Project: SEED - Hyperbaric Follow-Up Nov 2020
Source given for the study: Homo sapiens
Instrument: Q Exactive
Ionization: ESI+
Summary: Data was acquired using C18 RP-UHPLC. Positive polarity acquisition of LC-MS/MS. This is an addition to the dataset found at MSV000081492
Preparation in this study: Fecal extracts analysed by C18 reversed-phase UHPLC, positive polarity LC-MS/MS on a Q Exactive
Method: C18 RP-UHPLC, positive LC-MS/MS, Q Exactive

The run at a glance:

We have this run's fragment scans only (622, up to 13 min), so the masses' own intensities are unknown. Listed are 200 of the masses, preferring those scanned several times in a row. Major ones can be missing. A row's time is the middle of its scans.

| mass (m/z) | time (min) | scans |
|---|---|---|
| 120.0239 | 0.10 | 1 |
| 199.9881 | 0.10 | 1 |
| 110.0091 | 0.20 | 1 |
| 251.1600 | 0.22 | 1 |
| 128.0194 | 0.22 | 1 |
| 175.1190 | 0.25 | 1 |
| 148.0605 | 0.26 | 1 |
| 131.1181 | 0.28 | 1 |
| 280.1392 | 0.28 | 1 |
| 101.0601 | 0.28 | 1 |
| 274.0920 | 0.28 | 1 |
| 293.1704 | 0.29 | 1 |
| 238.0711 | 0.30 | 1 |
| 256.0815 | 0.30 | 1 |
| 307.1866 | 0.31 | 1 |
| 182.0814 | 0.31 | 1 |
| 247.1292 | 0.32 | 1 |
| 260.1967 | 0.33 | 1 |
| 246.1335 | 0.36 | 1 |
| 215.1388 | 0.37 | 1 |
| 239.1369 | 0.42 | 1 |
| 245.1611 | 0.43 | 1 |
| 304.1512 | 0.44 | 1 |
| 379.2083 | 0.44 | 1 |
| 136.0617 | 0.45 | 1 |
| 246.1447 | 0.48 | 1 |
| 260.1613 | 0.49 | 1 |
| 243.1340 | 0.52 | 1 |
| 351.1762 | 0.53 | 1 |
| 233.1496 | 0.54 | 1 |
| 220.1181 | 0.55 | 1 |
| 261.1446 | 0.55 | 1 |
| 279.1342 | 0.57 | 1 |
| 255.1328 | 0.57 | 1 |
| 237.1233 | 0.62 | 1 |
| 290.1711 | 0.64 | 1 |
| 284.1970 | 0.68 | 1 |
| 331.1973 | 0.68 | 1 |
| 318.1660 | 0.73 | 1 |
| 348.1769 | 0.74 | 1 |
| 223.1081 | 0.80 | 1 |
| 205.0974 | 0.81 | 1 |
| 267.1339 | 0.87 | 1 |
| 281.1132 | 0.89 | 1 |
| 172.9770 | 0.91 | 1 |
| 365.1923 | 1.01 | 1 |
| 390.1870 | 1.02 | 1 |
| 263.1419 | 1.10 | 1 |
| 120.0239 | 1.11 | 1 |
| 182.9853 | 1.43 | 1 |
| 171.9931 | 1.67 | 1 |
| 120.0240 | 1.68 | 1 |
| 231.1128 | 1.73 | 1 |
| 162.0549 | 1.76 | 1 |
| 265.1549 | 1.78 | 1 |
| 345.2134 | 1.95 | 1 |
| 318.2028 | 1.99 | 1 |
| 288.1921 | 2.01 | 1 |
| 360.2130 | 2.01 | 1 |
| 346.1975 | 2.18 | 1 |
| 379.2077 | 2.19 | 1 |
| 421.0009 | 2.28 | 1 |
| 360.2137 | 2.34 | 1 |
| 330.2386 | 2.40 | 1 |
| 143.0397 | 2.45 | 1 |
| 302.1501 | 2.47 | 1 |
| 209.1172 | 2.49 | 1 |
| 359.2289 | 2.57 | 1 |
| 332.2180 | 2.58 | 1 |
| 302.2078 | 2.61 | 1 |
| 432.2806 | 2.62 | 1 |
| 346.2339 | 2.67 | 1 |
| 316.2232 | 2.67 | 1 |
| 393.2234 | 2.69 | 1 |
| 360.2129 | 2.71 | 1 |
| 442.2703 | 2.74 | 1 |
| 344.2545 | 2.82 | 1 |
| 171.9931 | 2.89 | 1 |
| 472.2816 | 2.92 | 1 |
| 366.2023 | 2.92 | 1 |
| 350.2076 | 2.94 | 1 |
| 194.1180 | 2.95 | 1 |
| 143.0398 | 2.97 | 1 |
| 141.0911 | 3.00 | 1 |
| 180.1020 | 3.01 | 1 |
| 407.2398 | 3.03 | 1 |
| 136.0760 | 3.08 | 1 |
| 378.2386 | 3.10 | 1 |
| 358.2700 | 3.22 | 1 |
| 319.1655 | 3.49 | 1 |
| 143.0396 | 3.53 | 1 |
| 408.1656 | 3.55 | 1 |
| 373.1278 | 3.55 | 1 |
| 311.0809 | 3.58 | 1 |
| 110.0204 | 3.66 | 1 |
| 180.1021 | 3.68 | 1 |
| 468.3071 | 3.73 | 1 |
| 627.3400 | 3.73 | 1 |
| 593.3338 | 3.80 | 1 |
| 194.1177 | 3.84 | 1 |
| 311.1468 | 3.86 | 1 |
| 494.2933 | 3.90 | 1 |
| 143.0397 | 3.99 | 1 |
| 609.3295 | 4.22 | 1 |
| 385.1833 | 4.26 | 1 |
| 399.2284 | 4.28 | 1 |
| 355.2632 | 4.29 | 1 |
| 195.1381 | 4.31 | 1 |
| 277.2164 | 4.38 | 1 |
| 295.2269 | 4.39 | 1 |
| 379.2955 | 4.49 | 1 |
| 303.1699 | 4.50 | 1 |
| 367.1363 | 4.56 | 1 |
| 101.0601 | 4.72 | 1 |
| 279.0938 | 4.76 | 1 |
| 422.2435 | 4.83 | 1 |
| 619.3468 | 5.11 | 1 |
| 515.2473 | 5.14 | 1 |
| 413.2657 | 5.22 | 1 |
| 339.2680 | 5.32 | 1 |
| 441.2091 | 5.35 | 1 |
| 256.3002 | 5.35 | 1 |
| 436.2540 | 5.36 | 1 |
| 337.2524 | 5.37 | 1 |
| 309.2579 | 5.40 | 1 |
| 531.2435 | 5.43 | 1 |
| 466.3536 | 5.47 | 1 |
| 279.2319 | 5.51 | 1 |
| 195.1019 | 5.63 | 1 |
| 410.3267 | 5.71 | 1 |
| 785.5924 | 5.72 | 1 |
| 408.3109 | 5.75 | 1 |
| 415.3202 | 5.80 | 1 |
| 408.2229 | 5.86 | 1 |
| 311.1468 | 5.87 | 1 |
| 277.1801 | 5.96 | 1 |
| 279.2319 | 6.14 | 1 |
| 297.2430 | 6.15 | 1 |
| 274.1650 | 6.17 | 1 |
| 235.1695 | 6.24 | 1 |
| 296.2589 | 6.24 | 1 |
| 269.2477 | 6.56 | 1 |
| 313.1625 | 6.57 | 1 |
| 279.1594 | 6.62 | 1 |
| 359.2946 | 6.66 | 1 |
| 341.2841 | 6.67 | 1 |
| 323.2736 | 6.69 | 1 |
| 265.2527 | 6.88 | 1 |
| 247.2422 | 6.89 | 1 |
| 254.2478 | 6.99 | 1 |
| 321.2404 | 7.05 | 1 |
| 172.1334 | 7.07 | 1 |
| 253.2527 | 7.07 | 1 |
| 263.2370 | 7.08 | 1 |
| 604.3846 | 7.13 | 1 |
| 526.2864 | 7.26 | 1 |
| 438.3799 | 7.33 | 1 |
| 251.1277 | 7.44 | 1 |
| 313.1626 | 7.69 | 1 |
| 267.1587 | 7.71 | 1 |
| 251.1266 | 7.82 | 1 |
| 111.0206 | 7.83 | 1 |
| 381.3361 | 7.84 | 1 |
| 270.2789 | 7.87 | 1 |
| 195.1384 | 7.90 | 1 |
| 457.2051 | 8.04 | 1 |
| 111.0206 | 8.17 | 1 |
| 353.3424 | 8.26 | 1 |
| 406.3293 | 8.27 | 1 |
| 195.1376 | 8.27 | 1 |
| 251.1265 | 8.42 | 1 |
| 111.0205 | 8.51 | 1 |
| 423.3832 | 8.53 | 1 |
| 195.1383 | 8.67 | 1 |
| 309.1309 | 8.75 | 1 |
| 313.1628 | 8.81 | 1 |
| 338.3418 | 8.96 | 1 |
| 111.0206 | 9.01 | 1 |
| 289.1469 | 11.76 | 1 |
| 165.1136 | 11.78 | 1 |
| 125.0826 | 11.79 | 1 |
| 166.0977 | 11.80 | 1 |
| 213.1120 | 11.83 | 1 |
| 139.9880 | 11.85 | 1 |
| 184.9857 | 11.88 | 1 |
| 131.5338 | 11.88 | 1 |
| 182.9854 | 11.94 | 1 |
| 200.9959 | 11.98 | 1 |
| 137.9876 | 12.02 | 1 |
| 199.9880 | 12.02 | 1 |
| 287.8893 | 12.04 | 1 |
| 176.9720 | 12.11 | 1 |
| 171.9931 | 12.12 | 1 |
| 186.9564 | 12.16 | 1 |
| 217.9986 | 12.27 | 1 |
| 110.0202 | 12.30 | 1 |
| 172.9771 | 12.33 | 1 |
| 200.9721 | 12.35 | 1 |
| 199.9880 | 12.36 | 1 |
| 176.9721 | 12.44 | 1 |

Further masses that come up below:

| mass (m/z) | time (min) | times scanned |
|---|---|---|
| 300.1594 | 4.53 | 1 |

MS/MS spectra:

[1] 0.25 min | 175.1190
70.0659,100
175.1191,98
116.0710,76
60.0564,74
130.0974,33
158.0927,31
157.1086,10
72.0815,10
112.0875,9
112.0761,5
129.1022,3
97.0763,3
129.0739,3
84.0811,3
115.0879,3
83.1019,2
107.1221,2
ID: Neutral formula C6H14N4O2 ([M+H]+); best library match Arginine, SMILES N=C(N)NCCCC(N)C(=O)O. (Organic acids and derivatives > Carboxylic acids and derivatives).
Peak formulas, by exact mass:
  70.0659 C4H8N+ (C2H7N3O2 lost)
  72.0815 C4H10N+ (C2H5N3O2 lost)
  112.0875 C5H10N3+ (CH5NO2 lost)
  116.0710 C5H10NO2+ from *CCCC(N)C(=O)O
  130.0974 C5H12N3O+ (CH3NO lost)
  157.1086 C6H13N4O+ (H2O lost)
  158.0927 C6H12N3O2+ (NH3 lost)
  175.1191 C6H15N4O2+ (precursor)

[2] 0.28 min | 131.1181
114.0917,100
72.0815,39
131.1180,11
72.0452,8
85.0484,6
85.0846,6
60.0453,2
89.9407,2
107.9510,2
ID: [M+H]+ of C6H14N2O; best candidate, uncertain: N-acetylputrescine, CC(=O)NCCCCN. Class: Carboximidic acids and derivatives.
Structure candidates for C6H14N2O [M+H]+, most likely first:
  N-acetylputrescine, CC(=O)NCCCCN: 0.58
  not listed: 0.42
Peak formulas, by exact mass:
  72.0452 C3H6NO+ (C3H9N lost)
  72.0815 C4H10N+ (C2H5NO lost)
  114.0917 C6H12NO+ (NH3 lost)
  131.1180 C6H15N2O+ (precursor)

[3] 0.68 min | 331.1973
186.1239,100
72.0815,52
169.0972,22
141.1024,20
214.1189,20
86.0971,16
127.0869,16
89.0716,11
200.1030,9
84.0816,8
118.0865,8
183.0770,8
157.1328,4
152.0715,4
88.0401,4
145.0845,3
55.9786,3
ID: Tentatively Asn-Val-Val, CC(C)C(NC(=O)C(NC(=O)C(N)CC(N)=O)C(C)C)C(=O)O or a related isomer (C14H26N4O5, [M+H]+). Class: Polypeptides.
Peak formulas, by exact mass:
  72.0815 C4H10N+
  84.0816 C5H10N+
  86.0971 C5H12N+
  89.0716 C3H9N2O+
  118.0865 C5H12NO2+
  127.0869 C6H11N2O+
  141.1024 C7H13N2O+ (C7H14N2O4 lost)
  169.0972 C8H13N2O2+ (C6H14N2O3 lost)
  183.0770 C8H11N2O3+ (C6H16N2O2 lost)
  186.1239 C8H16N3O2+ (C6H11NO3 lost)
  200.1030 C8H14N3O3+ (C6H13NO2 lost)
  214.1189 C9H16N3O3+ (C5H11NO2 lost)

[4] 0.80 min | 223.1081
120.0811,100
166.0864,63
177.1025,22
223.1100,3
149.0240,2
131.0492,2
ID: Glycyl-phenylalanine, NCC(=O)NC(Cc1ccccc1)C(=O)O or a close isomer (C11H14N2O3, [M+H]+). Class: Carboxylic acids and derivatives.
Peak formulas, by exact mass:
  120.0811 C8H10N+ (C3H5NO3 lost)
  166.0864 C9H12NO2+ (C2H3NO lost)
  177.1025 C10H13N2O+ (CH2O2 lost)
  223.1100 C11H15N2O3+ (precursor)

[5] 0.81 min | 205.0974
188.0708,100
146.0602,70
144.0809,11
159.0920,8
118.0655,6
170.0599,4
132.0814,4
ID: Level 2: Tryptophan | C11H12N2O2 | [M+H]+ | c1cccc2[nH]cc(CC(N)C(=O)O)c12 The spectrum does not separate it from O=C(O)CNCc1c[nH]c2ccccc12. Belongs to Organoheterocyclic compounds > Indoles and derivatives.
Peak formulas, by exact mass:
  118.0655 C8H8N+ (C3H5NO2 lost)
  132.0814 C9H10N+ (C2H3NO2 lost)
  144.0809 C10H10N+ (CH3NO2 lost)
  146.0602 C9H8NO+ (C2H5NO lost)
  159.0920 C10H11N2+ (CH2O2 lost)
  170.0599 C11H8NO+ (H2O + NH3 lost)
  188.0708 C11H10NO2+ (NH3 lost)

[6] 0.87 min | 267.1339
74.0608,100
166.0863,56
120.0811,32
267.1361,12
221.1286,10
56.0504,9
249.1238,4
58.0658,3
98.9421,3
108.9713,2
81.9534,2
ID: Putatively H-Thr-Phe-OH (C13H18N2O4, [M+H]+): CC(O)C(N)C(=O)NC(Cc1ccccc1)C(=O)O.
Peak formulas, by exact mass:
  56.0504 C3H6N+
  58.0658 C3H8N+
  74.0608 C3H8NO+ (C10H11NO3 lost)
  120.0811 C8H10N+ phenylalanine immonium
  166.0863 C9H12NO2+ from *NC(Cc1ccccc1)C(=O)O
  221.1286 C12H17N2O2+ (CH2O2 lost)
  249.1238 C13H17N2O3+ (H2O lost)
  267.1361 C13H19N2O4+ (precursor)

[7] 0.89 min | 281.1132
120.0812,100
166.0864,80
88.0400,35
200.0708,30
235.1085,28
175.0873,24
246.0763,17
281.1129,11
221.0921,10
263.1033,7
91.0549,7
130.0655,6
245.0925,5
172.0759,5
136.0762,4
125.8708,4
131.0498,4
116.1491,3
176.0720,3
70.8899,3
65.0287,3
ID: [M+H]+ of Asp-Phe (C13H16N2O5); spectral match. NC(CC(=O)O)C(O)=NC(Cc1ccccc1)C(=O)O.
Peak formulas, by exact mass:
  88.0400 C3H6NO2+ (C10H11NO3 lost)
  91.0549 C7H7+ benzyl/tropylium
  120.0812 C8H10N+ phenylalanine immonium
  130.0655 C9H8N+ (C4H9NO5 lost)
  131.0498 C9H7O+ (C4H10N2O4 lost)
  166.0864 C9H12NO2+ (C4H5NO3 lost)
  172.0759 C11H10NO+ (C2H7NO4 lost)
  175.0873 C10H11N2O+ (C3H6O4 lost)
  200.0708 C12H10NO2+
  221.0921 C11H13N2O3+ from *C(N)C(O)=NC(Cc1ccccc1)C(=O)O
  235.1085 C12H15N2O3+ (CH2O2 lost)
  245.0925 C13H13N2O3+ (2 H2O lost)
  246.0763 C13H12NO4+ (H2O + NH3 lost)
  263.1033 C13H15N2O4+ (H2O lost)
  281.1129 C13H17N2O5+ (precursor)

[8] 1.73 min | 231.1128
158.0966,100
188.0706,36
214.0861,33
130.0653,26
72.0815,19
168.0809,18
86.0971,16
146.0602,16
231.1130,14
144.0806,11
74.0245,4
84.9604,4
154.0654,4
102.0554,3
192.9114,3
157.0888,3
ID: [M+H]+, C13H14N2O2, CC1NC(C(=O)O)Cc2c1[nH]c1ccccc21, Tetrahydroharman-3-carboxylic acid [level 2].
Peak formulas, by exact mass:
  74.0245 C2H4NO2+ (C11H11N lost)
  102.0554 C4H8NO2+ (C9H7N lost)
  130.0653 C9H8N+ indolylmethyl (quinolinium)
  144.0806 C10H10N+ (C3H5NO2 lost)
  146.0602 C9H8NO+ (C4H7NO lost)
  154.0654 C11H8N+ (C2H7NO2 lost)
  158.0966 C11H12N+ (C2H3NO2 lost)
  168.0809 C12H10N+ (CH5NO2 lost)
  188.0706 C11H10NO2+ (C2H5N lost)
  214.0861 C13H12NO2+ (NH3 lost)
  231.1130 C13H15N2O2+ (precursor)

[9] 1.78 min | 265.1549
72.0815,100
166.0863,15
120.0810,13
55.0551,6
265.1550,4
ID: [M+H]+ of C14H20N2O3; probably Valylphenylalanine, CC(C)C(N)C(=O)NC(Cc1ccccc1)C(=O)O or a near isomer. Class: Carboxylic acids and derivatives.
Peak formulas, by exact mass:
  55.0551 C4H7+
  72.0815 C4H10N+ (C10H11NO3 lost)
  120.0810 C8H10N+ (C6H11NO3 lost)
  166.0863 C9H12NO2+ (C5H9NO lost)
  265.1550 C14H21N2O3+ (precursor)

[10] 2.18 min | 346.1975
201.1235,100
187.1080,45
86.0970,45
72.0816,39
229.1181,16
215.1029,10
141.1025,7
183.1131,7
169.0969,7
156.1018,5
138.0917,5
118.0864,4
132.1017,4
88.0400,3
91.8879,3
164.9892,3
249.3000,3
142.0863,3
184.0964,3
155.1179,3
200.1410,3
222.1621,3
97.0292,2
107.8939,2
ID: Tentatively Asp-Leu-Val, CC(C)CC(NC(=O)C(N)CC(=O)O)C(=O)NC(C(=O)O)C(C)C or a related isomer (C15H27N3O6, [M+H]+).
Structure candidates for C15H27N3O6 [M+H]+, most likely first:
  Asp-Leu-Val, CC(C)CC(NC(=O)C(N)CC(=O)O)C(=O)NC(C(=O)O)C(C)C: 0.08
  Asp-Ile-Val, CCC(C)C(NC(=O)C(N)CC(=O)O)C(=O)NC(C(=O)O)C(C)C: 0.07
  not listed: 0.85
Peak formulas, by exact mass:
  72.0816 C4H10N+
  86.0970 C5H12N+
  118.0864 C5H12NO2+
  138.0917 C8H12NO+
  141.1025 C7H13N2O+
  156.1018 C8H14NO2+ (C7H14N2O4 lost)
  169.0969 C8H13N2O2+ (C7H15NO4 lost)
  183.1131 C9H15N2O2+ (C6H13NO4 lost)
  187.1080 C8H15N2O3+ (C7H13NO3 lost)
  201.1235 C9H17N2O3+ (C6H11NO3 lost)
  215.1029 C9H15N2O4+ (C6H13NO2 lost)
  229.1181 C10H17N2O4+ (C5H11NO2 lost)

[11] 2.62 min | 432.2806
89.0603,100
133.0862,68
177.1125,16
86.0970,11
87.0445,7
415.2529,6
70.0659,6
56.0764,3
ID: [M+NH4]+ of C18H38O10, probably Nonaethylene glycol, OCCOCCOCCOCCOCCOCCOCCOCCOCCO.
Structure candidates for C18H38O10 [M+NH4]+, most likely first:
  Nonaethylene glycol, OCCOCCOCCOCCOCCOCCOCCOCCOCCO: 0.76
  not listed: 0.24
Peak formulas, by exact mass:
  87.0445 C4H7O2+
  89.0603 C4H9O2+ from *CCOCCO
  133.0862 C6H13O3+ from *CCOCCOCCO
  177.1125 C8H17O4+ from *CCOCCOCCOCCO

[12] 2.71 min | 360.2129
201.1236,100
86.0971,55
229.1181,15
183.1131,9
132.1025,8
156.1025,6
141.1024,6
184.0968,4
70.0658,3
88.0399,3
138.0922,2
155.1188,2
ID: Tentatively Asp-Ile-Ile, CCC(C)C(NC(=O)C(NC(=O)C(N)CC(=O)O)C(C)CC)C(=O)O or a related isomer (C16H29N3O6, [M+H]+).
Peak formulas, by exact mass:
  86.0971 C5H12N+
  132.1025 C6H14NO2+
  141.1024 C7H13N2O+
  156.1025 C8H14NO2+
  183.1131 C9H15N2O2+ (C7H15NO4 lost)
  201.1236 C9H17N2O3+ (C7H13NO3 lost)
  229.1181 C10H17N2O4+ (C6H13NO2 lost)

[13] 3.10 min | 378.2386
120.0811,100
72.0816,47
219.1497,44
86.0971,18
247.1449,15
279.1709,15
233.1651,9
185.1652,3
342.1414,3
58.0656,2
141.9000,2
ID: Tentatively Phe-Leu-Val, CC(C)CC(NC(=O)C(N)Cc1ccccc1)C(=O)NC(C(=O)O)C(C)C or a related isomer (C20H31N3O4, [M+H]+). Class: Polypeptides.
Peak formulas, by exact mass:
  72.0816 C4H10N+
  86.0971 C5H12N+
  120.0811 C8H10N+
  219.1497 C13H19N2O+ (C7H13NO3 lost)
  233.1651 C14H21N2O+ (C6H11NO3 lost)
  247.1449 C14H19N2O2+ (C6H13NO2 lost)
  279.1709 C15H23N2O3+ (C5H9NO lost)

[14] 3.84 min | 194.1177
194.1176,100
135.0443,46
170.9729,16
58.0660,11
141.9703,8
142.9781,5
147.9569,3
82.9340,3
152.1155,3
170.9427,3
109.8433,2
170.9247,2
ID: [M]+ of C11H16NO2; best candidate, uncertain: (4-carboxyphenyl)methyl-trimethylazanium, C[N+](C)(C)Cc1ccc(C(=O)O)cc1. This scan alone may not settle the call.
Structure candidates for C11H16NO2 [M]+, most likely first:
  (4-carboxyphenyl)methyl-trimethylazanium, C[N+](C)(C)Cc1ccc(C(=O)O)cc1: 0.53
  (3-carboxyphenyl)methyl-trimethylazanium, C[N+](C)(C)Cc1cccc(C(=O)O)c1: 0.06
  not listed: 0.41
Peak formulas, by exact mass:
  58.0660 C3H8N+ (C8H8O2 lost)
  135.0443 C8H7O2+ (C3H9N lost)
  194.1176 C11H16NO2+ (precursor)

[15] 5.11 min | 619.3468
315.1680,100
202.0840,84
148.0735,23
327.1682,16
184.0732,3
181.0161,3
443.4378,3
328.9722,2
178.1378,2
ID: [M+Na]+ of C33H48N4O6, probably Stercobilinogen, CCC1C(=O)NC(Cc2[nH]c(Cc3[nH]c(CC4NC(=O)C(C)C4CC)c(C)c3CCC(=O)O)c(CCC(=O)O)c2C)C1C.
Structure candidates for C33H48N4O6 [M+Na]+, most likely first:
  Stercobilinogen, CCC1C(=O)NC(Cc2[nH]c(Cc3[nH]c(CC4NC(=O)C(C)C4CC)c(C)c3CCC(=O)O)c(CCC(=O)O)c2C)C1C: 0.77
  not listed: 0.23
Peak formulas, by exact mass:
  148.0735 C7H11NNaO+
  202.0840 C10H13NNaO2+
  327.1682 C17H24N2NaO3+

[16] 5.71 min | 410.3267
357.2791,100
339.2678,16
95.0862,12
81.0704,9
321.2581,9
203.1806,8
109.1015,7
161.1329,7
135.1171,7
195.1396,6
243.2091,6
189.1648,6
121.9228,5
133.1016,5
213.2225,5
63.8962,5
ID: [M+NH4]+ of C24H40O4; probably Hyodeoxycholic acid, CC(CCC(=O)O)C1CCC2C3CC(O)C4CC(O)CCC4(C)C3CCC12C or a near isomer. Class: Steroids and steroid derivatives.
Structure candidates for C24H40O4 [M+NH4]+, most likely first:
  Hyodeoxycholic acid, CC(CCC(=O)O)C1CCC2C3CC(O)C4CC(O)CCC4(C)C3CCC12C: 0.35
  CC(CCC(=O)O)C1CCC2C3CCC4CC(O)CCC4(C)C3C(O)CC12C: 0.08
  1beta,3alpha-Dihydroxy-5beta-cholan-24-oic Acid, CC(CCC(=O)O)C1CCC2C3CCC4CC(O)CC(O)C4(C)C3CCC12C: 0.07
  Deoxycholic acid, CC(CCC(=O)O)C1CCC2C3CCC4CC(O)CCC4(C)C3CC(O)C12C: 0.06
  ChenoDeoxyCholic acid, CC(CCC(=O)O)C1CCC2C3C(O)CC4CC(O)CCC4(C)C3CCC12C: 0.06
  not listed: 0.38
Peak formulas, by exact mass:
  81.0704 C6H9+
  95.0862 C7H11+
  109.1015 C8H13+
  133.1016 C10H13+
  135.1171 C10H15+
  161.1329 C12H17+
  189.1648 C14H21+
  203.1806 C15H23+
  213.2225 C14H29O+ (C10H15NO3 lost)
  321.2581 C24H33+
  357.2791 C24H37O2+ (2 H2O + NH3 lost)

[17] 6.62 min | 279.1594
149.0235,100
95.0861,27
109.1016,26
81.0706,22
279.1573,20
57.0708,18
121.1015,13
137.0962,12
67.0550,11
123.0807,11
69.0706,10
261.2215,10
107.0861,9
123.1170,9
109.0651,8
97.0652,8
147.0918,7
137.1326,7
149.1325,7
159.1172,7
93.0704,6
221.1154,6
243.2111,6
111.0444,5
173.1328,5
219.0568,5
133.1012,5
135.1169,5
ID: Tentatively Dibutyl phthalate, CCCCOC(=O)c1ccccc1C(=O)OCCCC or a related isomer (C16H22O4, [M+H]+). Class: Benzene and substituted derivatives.
Peak formulas, by exact mass:
  57.0708 C4H9+
  67.0550 C5H7+
  69.0706 C5H9+
  81.0706 C6H9+ (C10H14O4 lost)
  93.0704 C7H9+ (C9H14O4 lost)
  95.0861 C7H11+ (C9H12O4 lost)
  97.0652 C6H9O+ (C10H14O3 lost)
  107.0861 C8H11+ (C8H12O4 lost)
  109.0651 C7H9O+ (C9H14O3 lost)
  109.1016 C8H13+ (C8H10O4 lost)
  111.0444 C6H7O2+ (C10H16O2 lost)
  121.1015 C9H13+ (C7H10O4 lost)
  123.0807 C8H11O+ (C8H12O3 lost)
  123.1170 C9H15+ (C7H8O4 lost)
  133.1012 C10H13+ (C6H10O4 lost)
  135.1169 C10H15+ (C6H8O4 lost)
  137.0962 C9H13O+ (C7H10O3 lost)
  137.1326 C10H17+ (C6H6O4 lost)
  149.0235 C8H5O3+ (C8H18O lost)
  149.1325 C11H17+ (C5H6O4 lost)
  159.1172 C12H15+ (C4H8O4 lost)
  173.1328 C13H17+ (C3H6O4 lost)
  279.1573 C16H23O4+ (precursor)

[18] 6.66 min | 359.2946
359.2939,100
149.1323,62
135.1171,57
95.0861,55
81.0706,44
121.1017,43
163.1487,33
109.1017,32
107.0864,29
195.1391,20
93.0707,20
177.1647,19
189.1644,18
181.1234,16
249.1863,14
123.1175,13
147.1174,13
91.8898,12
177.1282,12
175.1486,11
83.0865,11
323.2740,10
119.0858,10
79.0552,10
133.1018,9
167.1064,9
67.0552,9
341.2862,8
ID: [M+H-H2O]+ of C24H40O3; best candidate, uncertain: Lithocholic acid, CC(CCC(=O)O)C1CCC2C3CCC4CC(O)CCC4(C)C3CCC12C. Class: Steroids and steroid derivatives.
Structure candidates for C24H40O3 [M+H-H2O]+, most likely first:
  Lithocholic acid, CC(CCC(=O)O)C1CCC2C3CCC4CC(O)CCC4(C)C3CCC12C: 0.60
  CC(CCC(=O)O)C1CCC2C3CCC4CCCC(O)C4(C)C3CCC12C: 0.04
  7alpha-Hydroxy-5beta-cholan-24-oic Acid, CC(CCC(=O)O)C1CCC2C3C(O)CC4CCCCC4(C)C3CCC12C: 0.03
  not listed: 0.33
Peak formulas, by exact mass:
  67.0552 C5H7+
  79.0552 C6H7+
  81.0706 C6H9+
  83.0865 C6H11+
  93.0707 C7H9+
  95.0861 C7H11+
  107.0864 C8H11+
  109.1017 C8H13+
  119.0858 C9H11+
  121.1017 C9H13+
  123.1175 C9H15+
  133.1018 C10H13+
  135.1171 C10H15+
  147.1174 C11H15+
  149.1323 C11H17+
  163.1487 C12H19+ (C12H20O2 lost)
  167.1064 C10H15O2+ (C14H24 lost)
  175.1486 C13H19+ (C11H20O2 lost)
  177.1282 C12H17O+ (C12H22O lost)
  177.1647 C13H21+ (C11H18O2 lost)
  181.1234 C11H17O2+ (C13H22 lost)
  189.1644 C14H21+ (C10H18O2 lost)
  195.1391 C12H19O2+ (C12H20 lost)
  249.1863 C16H25O2+ (C8H14 lost)
  323.2740 C24H35+ (2 H2O lost)
  359.2939 C24H39O2+ (precursor)

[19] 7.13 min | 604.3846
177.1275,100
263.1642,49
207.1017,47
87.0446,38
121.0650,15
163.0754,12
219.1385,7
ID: [M+NH4]+ of C34H50O8, probably Cc1cc(CCC(=O)OCCOCCOCCOC(=O)CCc2cc(C)c(O)c(C(C)(C)C)c2)cc(C(C)(C)C)c1O. Class: Benzene and substituted derivatives.
Structure candidates for C34H50O8 [M+NH4]+, most likely first:
  Cc1cc(CCC(=O)OCCOCCOCCOC(=O)CCc2cc(C)c(O)c(C(C)(C)C)c2)cc(C(C)(C)C)c1O: 0.85
  not listed: 0.15
Peak formulas, by exact mass:
  87.0446 C4H7O2+
  121.0650 C8H9O+
  163.0754 C10H11O2+
  177.1275 C12H17O+ from *Cc1cc(C)c(O)c(C(C)(C)C)c1
  207.1017 C12H15O3+
  219.1385 C14H19O2+ from *C(=O)CCc1cc(C)c(O)c(C(C)(C)C)c1
  263.1642 C16H23O3+ from *CCOC(=O)CCc1cc(C)c(O)c(C(C)(C)C)c1

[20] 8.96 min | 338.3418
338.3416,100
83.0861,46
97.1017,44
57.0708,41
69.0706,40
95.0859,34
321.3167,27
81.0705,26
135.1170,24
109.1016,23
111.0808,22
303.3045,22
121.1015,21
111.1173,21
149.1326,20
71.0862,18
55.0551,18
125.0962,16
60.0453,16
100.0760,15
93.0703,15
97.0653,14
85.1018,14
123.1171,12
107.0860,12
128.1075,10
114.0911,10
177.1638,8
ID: Likely the lipid FA 22:1 amide (C22H43NO, [M+H]+).
Peak formulas, by exact mass:
  55.0551 C4H7+
  57.0708 C4H9+
  60.0453 C2H6NO+
  69.0706 C5H9+
  71.0862 C5H11+
  81.0705 C6H9+
  83.0861 C6H11+
  85.1018 C6H13+
  93.0703 C7H9+
  95.0859 C7H11+
  97.0653 C6H9O+
  97.1017 C7H13+
  100.0760 C5H10NO+
  107.0860 C8H11+
  109.1016 C8H13+
  111.0808 C7H11O+
  111.1173 C8H15+
  114.0911 C6H12NO+
  121.1015 C9H13+
  123.1171 C9H15+
  125.0962 C8H13O+
  128.1075 C7H14NO+
  135.1170 C10H15+
  149.1326 C11H17+
  177.1638 C13H21+
  303.3045 C22H39+ (H2O + NH3 lost)
  321.3167 C22H41O+ (NH3 lost)
  338.3416 C22H44NO+ (precursor)

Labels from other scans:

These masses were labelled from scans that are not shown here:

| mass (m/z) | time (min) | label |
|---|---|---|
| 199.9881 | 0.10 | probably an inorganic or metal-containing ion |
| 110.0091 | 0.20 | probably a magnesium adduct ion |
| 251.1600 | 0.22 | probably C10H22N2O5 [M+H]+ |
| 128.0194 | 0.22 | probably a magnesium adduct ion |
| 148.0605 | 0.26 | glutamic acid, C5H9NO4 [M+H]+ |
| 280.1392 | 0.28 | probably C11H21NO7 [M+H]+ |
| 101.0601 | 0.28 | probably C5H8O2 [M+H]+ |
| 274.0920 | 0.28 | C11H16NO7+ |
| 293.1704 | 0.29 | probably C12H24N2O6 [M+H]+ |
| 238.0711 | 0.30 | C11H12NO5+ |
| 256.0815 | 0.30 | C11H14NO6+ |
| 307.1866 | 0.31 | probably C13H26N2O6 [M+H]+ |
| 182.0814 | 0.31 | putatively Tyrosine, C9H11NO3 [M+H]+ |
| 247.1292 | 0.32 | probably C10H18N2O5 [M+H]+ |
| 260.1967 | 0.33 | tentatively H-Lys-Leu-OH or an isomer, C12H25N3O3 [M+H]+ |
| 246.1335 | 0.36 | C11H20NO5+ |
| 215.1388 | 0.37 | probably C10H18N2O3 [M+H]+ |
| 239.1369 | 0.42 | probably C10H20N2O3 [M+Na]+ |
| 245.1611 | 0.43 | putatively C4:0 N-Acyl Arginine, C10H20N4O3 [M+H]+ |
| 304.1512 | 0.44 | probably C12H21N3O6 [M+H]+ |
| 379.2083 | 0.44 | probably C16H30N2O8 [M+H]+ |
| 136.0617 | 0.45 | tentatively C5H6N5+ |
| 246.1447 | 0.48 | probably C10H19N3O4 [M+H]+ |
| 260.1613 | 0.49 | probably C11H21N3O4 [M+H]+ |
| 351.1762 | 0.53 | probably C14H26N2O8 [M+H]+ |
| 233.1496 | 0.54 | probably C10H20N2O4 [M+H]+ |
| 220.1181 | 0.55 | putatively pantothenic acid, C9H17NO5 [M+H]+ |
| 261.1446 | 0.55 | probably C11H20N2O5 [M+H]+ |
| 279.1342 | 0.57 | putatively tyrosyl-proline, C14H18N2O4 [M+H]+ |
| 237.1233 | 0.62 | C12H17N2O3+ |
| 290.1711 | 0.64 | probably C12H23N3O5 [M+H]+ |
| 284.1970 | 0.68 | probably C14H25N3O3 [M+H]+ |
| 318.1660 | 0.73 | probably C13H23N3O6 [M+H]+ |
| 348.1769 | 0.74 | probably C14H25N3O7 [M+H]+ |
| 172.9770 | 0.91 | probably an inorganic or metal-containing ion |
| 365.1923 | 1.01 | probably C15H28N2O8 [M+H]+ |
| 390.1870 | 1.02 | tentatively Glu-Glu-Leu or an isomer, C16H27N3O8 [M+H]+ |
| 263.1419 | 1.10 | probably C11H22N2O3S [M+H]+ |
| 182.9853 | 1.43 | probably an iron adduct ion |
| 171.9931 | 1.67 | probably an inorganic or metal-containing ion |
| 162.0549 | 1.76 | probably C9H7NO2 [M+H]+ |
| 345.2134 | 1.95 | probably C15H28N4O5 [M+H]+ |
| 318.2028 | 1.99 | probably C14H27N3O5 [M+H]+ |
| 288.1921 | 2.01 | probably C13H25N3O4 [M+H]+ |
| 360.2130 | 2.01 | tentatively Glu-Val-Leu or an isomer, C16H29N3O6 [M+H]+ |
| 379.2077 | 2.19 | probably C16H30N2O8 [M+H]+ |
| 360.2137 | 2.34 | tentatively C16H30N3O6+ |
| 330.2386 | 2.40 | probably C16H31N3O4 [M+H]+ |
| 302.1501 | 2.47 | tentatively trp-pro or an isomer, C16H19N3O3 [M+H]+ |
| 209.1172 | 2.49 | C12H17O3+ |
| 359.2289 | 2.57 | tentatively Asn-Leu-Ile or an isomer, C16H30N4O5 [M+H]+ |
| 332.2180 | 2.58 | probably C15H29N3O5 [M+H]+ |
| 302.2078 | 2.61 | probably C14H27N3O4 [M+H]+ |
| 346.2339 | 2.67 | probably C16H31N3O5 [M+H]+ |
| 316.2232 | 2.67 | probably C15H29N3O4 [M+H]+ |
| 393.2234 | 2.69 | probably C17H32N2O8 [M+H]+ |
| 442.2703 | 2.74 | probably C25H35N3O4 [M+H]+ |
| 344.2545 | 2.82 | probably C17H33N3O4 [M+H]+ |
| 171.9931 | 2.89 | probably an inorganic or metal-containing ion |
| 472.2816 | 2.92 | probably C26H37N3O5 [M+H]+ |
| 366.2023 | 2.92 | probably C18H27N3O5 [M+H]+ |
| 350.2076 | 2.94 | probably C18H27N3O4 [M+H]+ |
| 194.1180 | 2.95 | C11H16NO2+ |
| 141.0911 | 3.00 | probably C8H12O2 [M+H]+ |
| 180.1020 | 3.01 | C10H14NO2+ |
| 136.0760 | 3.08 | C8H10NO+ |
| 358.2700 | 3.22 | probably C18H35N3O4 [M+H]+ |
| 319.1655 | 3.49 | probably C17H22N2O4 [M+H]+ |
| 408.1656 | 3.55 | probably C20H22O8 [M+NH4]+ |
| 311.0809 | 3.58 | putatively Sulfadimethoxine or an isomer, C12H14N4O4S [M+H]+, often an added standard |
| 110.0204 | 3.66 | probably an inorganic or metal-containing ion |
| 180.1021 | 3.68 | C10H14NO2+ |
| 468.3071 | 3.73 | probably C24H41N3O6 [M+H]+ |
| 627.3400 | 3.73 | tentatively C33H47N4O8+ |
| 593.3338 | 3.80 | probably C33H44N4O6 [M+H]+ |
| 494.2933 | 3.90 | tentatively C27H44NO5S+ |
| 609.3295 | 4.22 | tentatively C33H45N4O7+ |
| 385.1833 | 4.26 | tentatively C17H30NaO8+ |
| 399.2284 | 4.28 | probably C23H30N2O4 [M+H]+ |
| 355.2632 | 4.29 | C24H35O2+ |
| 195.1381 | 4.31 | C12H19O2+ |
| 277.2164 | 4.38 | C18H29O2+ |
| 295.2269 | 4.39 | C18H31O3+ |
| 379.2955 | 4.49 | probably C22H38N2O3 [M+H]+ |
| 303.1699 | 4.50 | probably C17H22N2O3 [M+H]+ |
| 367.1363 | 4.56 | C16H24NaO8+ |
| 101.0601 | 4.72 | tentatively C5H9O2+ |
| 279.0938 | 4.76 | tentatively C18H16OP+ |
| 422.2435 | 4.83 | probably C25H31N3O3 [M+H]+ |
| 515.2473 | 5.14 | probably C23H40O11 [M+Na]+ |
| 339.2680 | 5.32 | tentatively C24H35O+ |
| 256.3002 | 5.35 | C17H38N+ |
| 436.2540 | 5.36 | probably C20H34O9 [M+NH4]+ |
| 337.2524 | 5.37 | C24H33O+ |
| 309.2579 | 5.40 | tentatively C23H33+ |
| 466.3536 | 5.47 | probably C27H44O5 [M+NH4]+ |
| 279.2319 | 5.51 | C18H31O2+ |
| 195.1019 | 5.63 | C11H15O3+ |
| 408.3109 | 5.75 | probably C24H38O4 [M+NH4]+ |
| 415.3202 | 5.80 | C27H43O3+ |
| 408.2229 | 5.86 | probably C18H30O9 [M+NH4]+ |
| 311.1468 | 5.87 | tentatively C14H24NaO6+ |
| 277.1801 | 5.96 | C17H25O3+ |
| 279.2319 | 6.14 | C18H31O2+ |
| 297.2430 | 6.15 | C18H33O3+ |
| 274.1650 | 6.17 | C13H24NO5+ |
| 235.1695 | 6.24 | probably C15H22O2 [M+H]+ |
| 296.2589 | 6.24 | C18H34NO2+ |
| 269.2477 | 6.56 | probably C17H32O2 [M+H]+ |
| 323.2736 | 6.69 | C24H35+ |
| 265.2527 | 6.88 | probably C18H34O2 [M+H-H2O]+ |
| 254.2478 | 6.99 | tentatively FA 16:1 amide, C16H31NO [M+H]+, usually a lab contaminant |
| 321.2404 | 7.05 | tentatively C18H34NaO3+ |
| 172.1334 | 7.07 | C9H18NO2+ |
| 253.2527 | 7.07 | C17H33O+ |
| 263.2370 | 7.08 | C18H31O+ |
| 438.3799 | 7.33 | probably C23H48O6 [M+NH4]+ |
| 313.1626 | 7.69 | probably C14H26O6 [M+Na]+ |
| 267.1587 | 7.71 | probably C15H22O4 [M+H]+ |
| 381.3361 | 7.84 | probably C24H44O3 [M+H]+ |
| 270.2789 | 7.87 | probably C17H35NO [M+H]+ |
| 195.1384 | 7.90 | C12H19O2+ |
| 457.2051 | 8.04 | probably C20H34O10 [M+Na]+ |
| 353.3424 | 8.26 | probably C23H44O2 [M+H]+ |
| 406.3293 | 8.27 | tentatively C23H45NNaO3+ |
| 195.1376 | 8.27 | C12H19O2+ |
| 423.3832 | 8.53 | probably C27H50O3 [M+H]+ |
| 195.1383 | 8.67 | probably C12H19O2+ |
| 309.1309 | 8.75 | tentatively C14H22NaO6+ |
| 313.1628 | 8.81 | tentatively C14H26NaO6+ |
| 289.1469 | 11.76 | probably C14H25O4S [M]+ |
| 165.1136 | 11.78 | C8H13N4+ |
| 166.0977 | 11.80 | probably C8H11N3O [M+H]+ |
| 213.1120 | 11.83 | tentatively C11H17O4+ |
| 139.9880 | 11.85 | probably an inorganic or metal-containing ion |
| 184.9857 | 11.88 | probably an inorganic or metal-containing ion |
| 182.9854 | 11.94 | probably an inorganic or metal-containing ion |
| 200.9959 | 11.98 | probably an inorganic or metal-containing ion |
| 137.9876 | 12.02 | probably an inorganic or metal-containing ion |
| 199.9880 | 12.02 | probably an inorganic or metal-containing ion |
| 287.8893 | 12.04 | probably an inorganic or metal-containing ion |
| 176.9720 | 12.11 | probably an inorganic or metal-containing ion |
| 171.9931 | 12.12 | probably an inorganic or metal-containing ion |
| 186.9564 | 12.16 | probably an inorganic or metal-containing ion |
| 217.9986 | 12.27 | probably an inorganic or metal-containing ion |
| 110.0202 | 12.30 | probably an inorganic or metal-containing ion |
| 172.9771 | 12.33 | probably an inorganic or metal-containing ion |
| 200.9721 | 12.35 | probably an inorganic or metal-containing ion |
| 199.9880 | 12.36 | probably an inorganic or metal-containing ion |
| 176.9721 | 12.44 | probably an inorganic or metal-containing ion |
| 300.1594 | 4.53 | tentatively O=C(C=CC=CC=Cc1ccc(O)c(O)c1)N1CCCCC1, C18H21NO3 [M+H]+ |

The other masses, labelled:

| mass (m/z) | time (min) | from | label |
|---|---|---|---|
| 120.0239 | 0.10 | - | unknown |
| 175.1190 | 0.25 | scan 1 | putatively Arginine, C6H14N4O2 [M+H]+ |
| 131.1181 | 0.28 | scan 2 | tentatively N-acetylputrescine, C6H14N2O [M+H]+ |
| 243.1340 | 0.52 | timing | probably [M+H-NH3]+ of the molecule that gives 260.1613 (C11H21N3O4) |
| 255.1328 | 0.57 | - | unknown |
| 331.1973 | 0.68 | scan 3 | tentatively Asn-Val-Val or an isomer, C14H26N4O5 [M+H]+ |
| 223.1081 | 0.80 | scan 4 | Glycyl-phenylalanine or an isomer, C11H14N2O3 [M+H]+ |
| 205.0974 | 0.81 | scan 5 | putatively Tryptophan or an isomer, C11H12N2O2 [M+H]+ |
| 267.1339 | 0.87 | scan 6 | putatively H-Thr-Phe-OH, C13H18N2O4 [M+H]+ |
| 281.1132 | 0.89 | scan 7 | putatively Asp-Phe, C13H16N2O5 [M+H]+ |
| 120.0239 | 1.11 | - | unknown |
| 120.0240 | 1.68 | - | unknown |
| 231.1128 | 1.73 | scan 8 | putatively Tetrahydroharman-3-carboxylic acid, C13H14N2O2 [M+H]+ |
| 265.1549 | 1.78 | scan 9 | likely Valylphenylalanine or an isomer, C14H20N2O3 [M+H]+ |
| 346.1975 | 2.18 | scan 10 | tentatively Asp-Leu-Val or an isomer, C15H27N3O6 [M+H]+ |
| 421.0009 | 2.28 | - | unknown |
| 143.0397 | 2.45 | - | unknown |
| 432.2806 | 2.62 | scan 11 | likely Nonaethylene glycol, C18H38O10 [M+NH4]+, usually a lab contaminant |
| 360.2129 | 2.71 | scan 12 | tentatively Asp-Ile-Ile or an isomer, C16H29N3O6 [M+H]+ |
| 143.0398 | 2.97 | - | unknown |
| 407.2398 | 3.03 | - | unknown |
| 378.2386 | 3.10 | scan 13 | tentatively Phe-Leu-Val or an isomer, C20H31N3O4 [M+H]+ |
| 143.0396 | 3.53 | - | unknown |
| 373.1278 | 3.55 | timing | probably [M+H-H2O]+ of the molecule that gives 408.1656 (C20H22O8) |
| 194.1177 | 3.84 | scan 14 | tentatively (4-carboxyphenyl)methyl-trimethylazanium, C11H16NO2 [M]+, usually a lab contaminant |
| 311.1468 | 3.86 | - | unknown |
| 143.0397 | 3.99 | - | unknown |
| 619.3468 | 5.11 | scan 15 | likely Stercobilinogen, C33H48N4O6 [M+Na]+ |
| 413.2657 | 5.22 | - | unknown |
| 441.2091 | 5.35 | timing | probably [M+Na]+ of the molecule that gives 436.2540 (C20H34O9) |
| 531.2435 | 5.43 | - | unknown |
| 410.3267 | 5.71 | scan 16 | likely Hyodeoxycholic acid or an isomer, C24H40O4 [M+NH4]+ |
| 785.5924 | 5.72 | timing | probably [2M+H]+ of the molecule that gives 410.3267 (likely Hyodeoxycholic acid or an isomer) |
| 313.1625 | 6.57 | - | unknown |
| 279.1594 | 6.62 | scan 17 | tentatively Dibutyl phthalate or an isomer, C16H22O4 [M+H]+, usually a lab contaminant |
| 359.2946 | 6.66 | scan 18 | tentatively Lithocholic acid, C24H40O3 [M+H-H2O]+ |
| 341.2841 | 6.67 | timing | probably [M+H-2H2O]+ of the molecule that gives 359.2946 (tentatively Lithocholic acid) |
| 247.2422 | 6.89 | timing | probably [M+H-2H2O]+ of the molecule that gives 265.2527 (C18H34O2) |
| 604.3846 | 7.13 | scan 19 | likely Cc1cc(CCC(=O)OCCOCCOCCOC(=O)CCc2cc(C)c(O)c(C(C)(C)C)c2)cc(C(C)(C)C)c1O, C34H50O8 [M+NH4]+, usually a lab contaminant |
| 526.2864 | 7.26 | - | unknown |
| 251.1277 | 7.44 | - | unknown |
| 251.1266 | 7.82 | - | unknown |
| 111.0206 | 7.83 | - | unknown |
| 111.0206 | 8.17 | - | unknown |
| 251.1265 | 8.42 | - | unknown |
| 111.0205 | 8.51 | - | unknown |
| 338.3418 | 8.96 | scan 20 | likely FA 22:1 amide, C22H43NO [M+H]+, usually a lab contaminant |
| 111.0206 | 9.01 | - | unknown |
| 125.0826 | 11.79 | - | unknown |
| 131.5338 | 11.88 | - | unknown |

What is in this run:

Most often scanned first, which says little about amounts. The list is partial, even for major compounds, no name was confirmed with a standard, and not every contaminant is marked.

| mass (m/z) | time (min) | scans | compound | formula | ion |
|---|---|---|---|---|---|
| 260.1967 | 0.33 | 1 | tentatively H-Lys-Leu-OH or an isomer | C12H25N3O3 | [M+H]+ |
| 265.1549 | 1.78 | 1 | likely Valylphenylalanine or an isomer | C14H20N2O3 | [M+H]+ |
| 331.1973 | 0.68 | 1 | tentatively Asn-Val-Val or an isomer | C14H26N4O5 | [M+H]+ |
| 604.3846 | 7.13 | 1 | likely Cc1cc(CCC(=O)OCCOCCOCCOC(=O)CCc2cc(C)c(O)c(C(C)(C)C)c2)cc(C(C)(C)C)c1O, usually a lab contaminant | C34H50O8 | [M+NH4]+ |
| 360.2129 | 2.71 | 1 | tentatively Asp-Ile-Ile or an isomer | C16H29N3O6 | [M+H]+ |
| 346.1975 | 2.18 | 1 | tentatively Asp-Leu-Val or an isomer | C15H27N3O6 | [M+H]+ |
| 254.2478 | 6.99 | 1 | tentatively FA 16:1 amide, usually a lab contaminant | C16H31NO | [M+H]+ |
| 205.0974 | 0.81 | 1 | putatively Tryptophan or an isomer | C11H12N2O2 | [M+H]+ |
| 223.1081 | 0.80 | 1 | Glycyl-phenylalanine or an isomer | C11H14N2O3 | [M+H]+ |
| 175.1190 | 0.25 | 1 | putatively Arginine | C6H14N4O2 | [M+H]+ |
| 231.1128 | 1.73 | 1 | putatively Tetrahydroharman-3-carboxylic acid | C13H14N2O2 | [M+H]+ |
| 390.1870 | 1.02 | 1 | tentatively Glu-Glu-Leu or an isomer | C16H27N3O8 | [M+H]+ |
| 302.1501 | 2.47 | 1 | tentatively trp-pro or an isomer | C16H19N3O3 | [M+H]+ |
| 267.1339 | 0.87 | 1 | putatively H-Thr-Phe-OH | C13H18N2O4 | [M+H]+ |
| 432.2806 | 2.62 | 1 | likely Nonaethylene glycol, usually a lab contaminant | C18H38O10 | [M+NH4]+ |
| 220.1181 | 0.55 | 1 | putatively pantothenic acid | C9H17NO5 | [M+H]+ |
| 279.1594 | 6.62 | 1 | tentatively Dibutyl phthalate or an isomer, usually a lab contaminant | C16H22O4 | [M+H]+ |
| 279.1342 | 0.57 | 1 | putatively tyrosyl-proline | C14H18N2O4 | [M+H]+ |
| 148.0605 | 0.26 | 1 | glutamic acid | C5H9NO4 | [M+H]+ |
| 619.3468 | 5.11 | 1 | likely Stercobilinogen | C33H48N4O6 | [M+Na]+ |
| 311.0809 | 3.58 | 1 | putatively Sulfadimethoxine or an isomer, often an added standard | C12H14N4O4S | [M+H]+ |
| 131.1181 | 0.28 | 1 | tentatively N-acetylputrescine | C6H14N2O | [M+H]+ |
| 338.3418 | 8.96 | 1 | likely FA 22:1 amide, usually a lab contaminant | C22H43NO | [M+H]+ |
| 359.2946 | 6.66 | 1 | tentatively Lithocholic acid | C24H40O3 | [M+H-H2O]+ |
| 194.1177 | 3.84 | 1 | tentatively (4-carboxyphenyl)methyl-trimethylazanium, usually a lab contaminant | C11H16NO2 | [M]+ |
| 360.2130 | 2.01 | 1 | tentatively Glu-Val-Leu or an isomer | C16H29N3O6 | [M+H]+ |
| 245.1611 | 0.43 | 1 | putatively C4:0 N-Acyl Arginine | C10H20N4O3 | [M+H]+ |
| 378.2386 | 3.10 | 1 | tentatively Phe-Leu-Val or an isomer | C20H31N3O4 | [M+H]+ |
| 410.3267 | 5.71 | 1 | likely Hyodeoxycholic acid or an isomer | C24H40O4 | [M+NH4]+ |
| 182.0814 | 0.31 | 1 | putatively Tyrosine | C9H11NO3 | [M+H]+ |
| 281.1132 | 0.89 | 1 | putatively Asp-Phe | C13H16N2O5 | [M+H]+ |
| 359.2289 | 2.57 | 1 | tentatively Asn-Leu-Ile or an isomer | C16H30N4O5 | [M+H]+ |
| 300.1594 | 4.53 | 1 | tentatively O=C(C=CC=CC=Cc1ccc(O)c(O)c1)N1CCCCC1 | C18H21NO3 | [M+H]+ |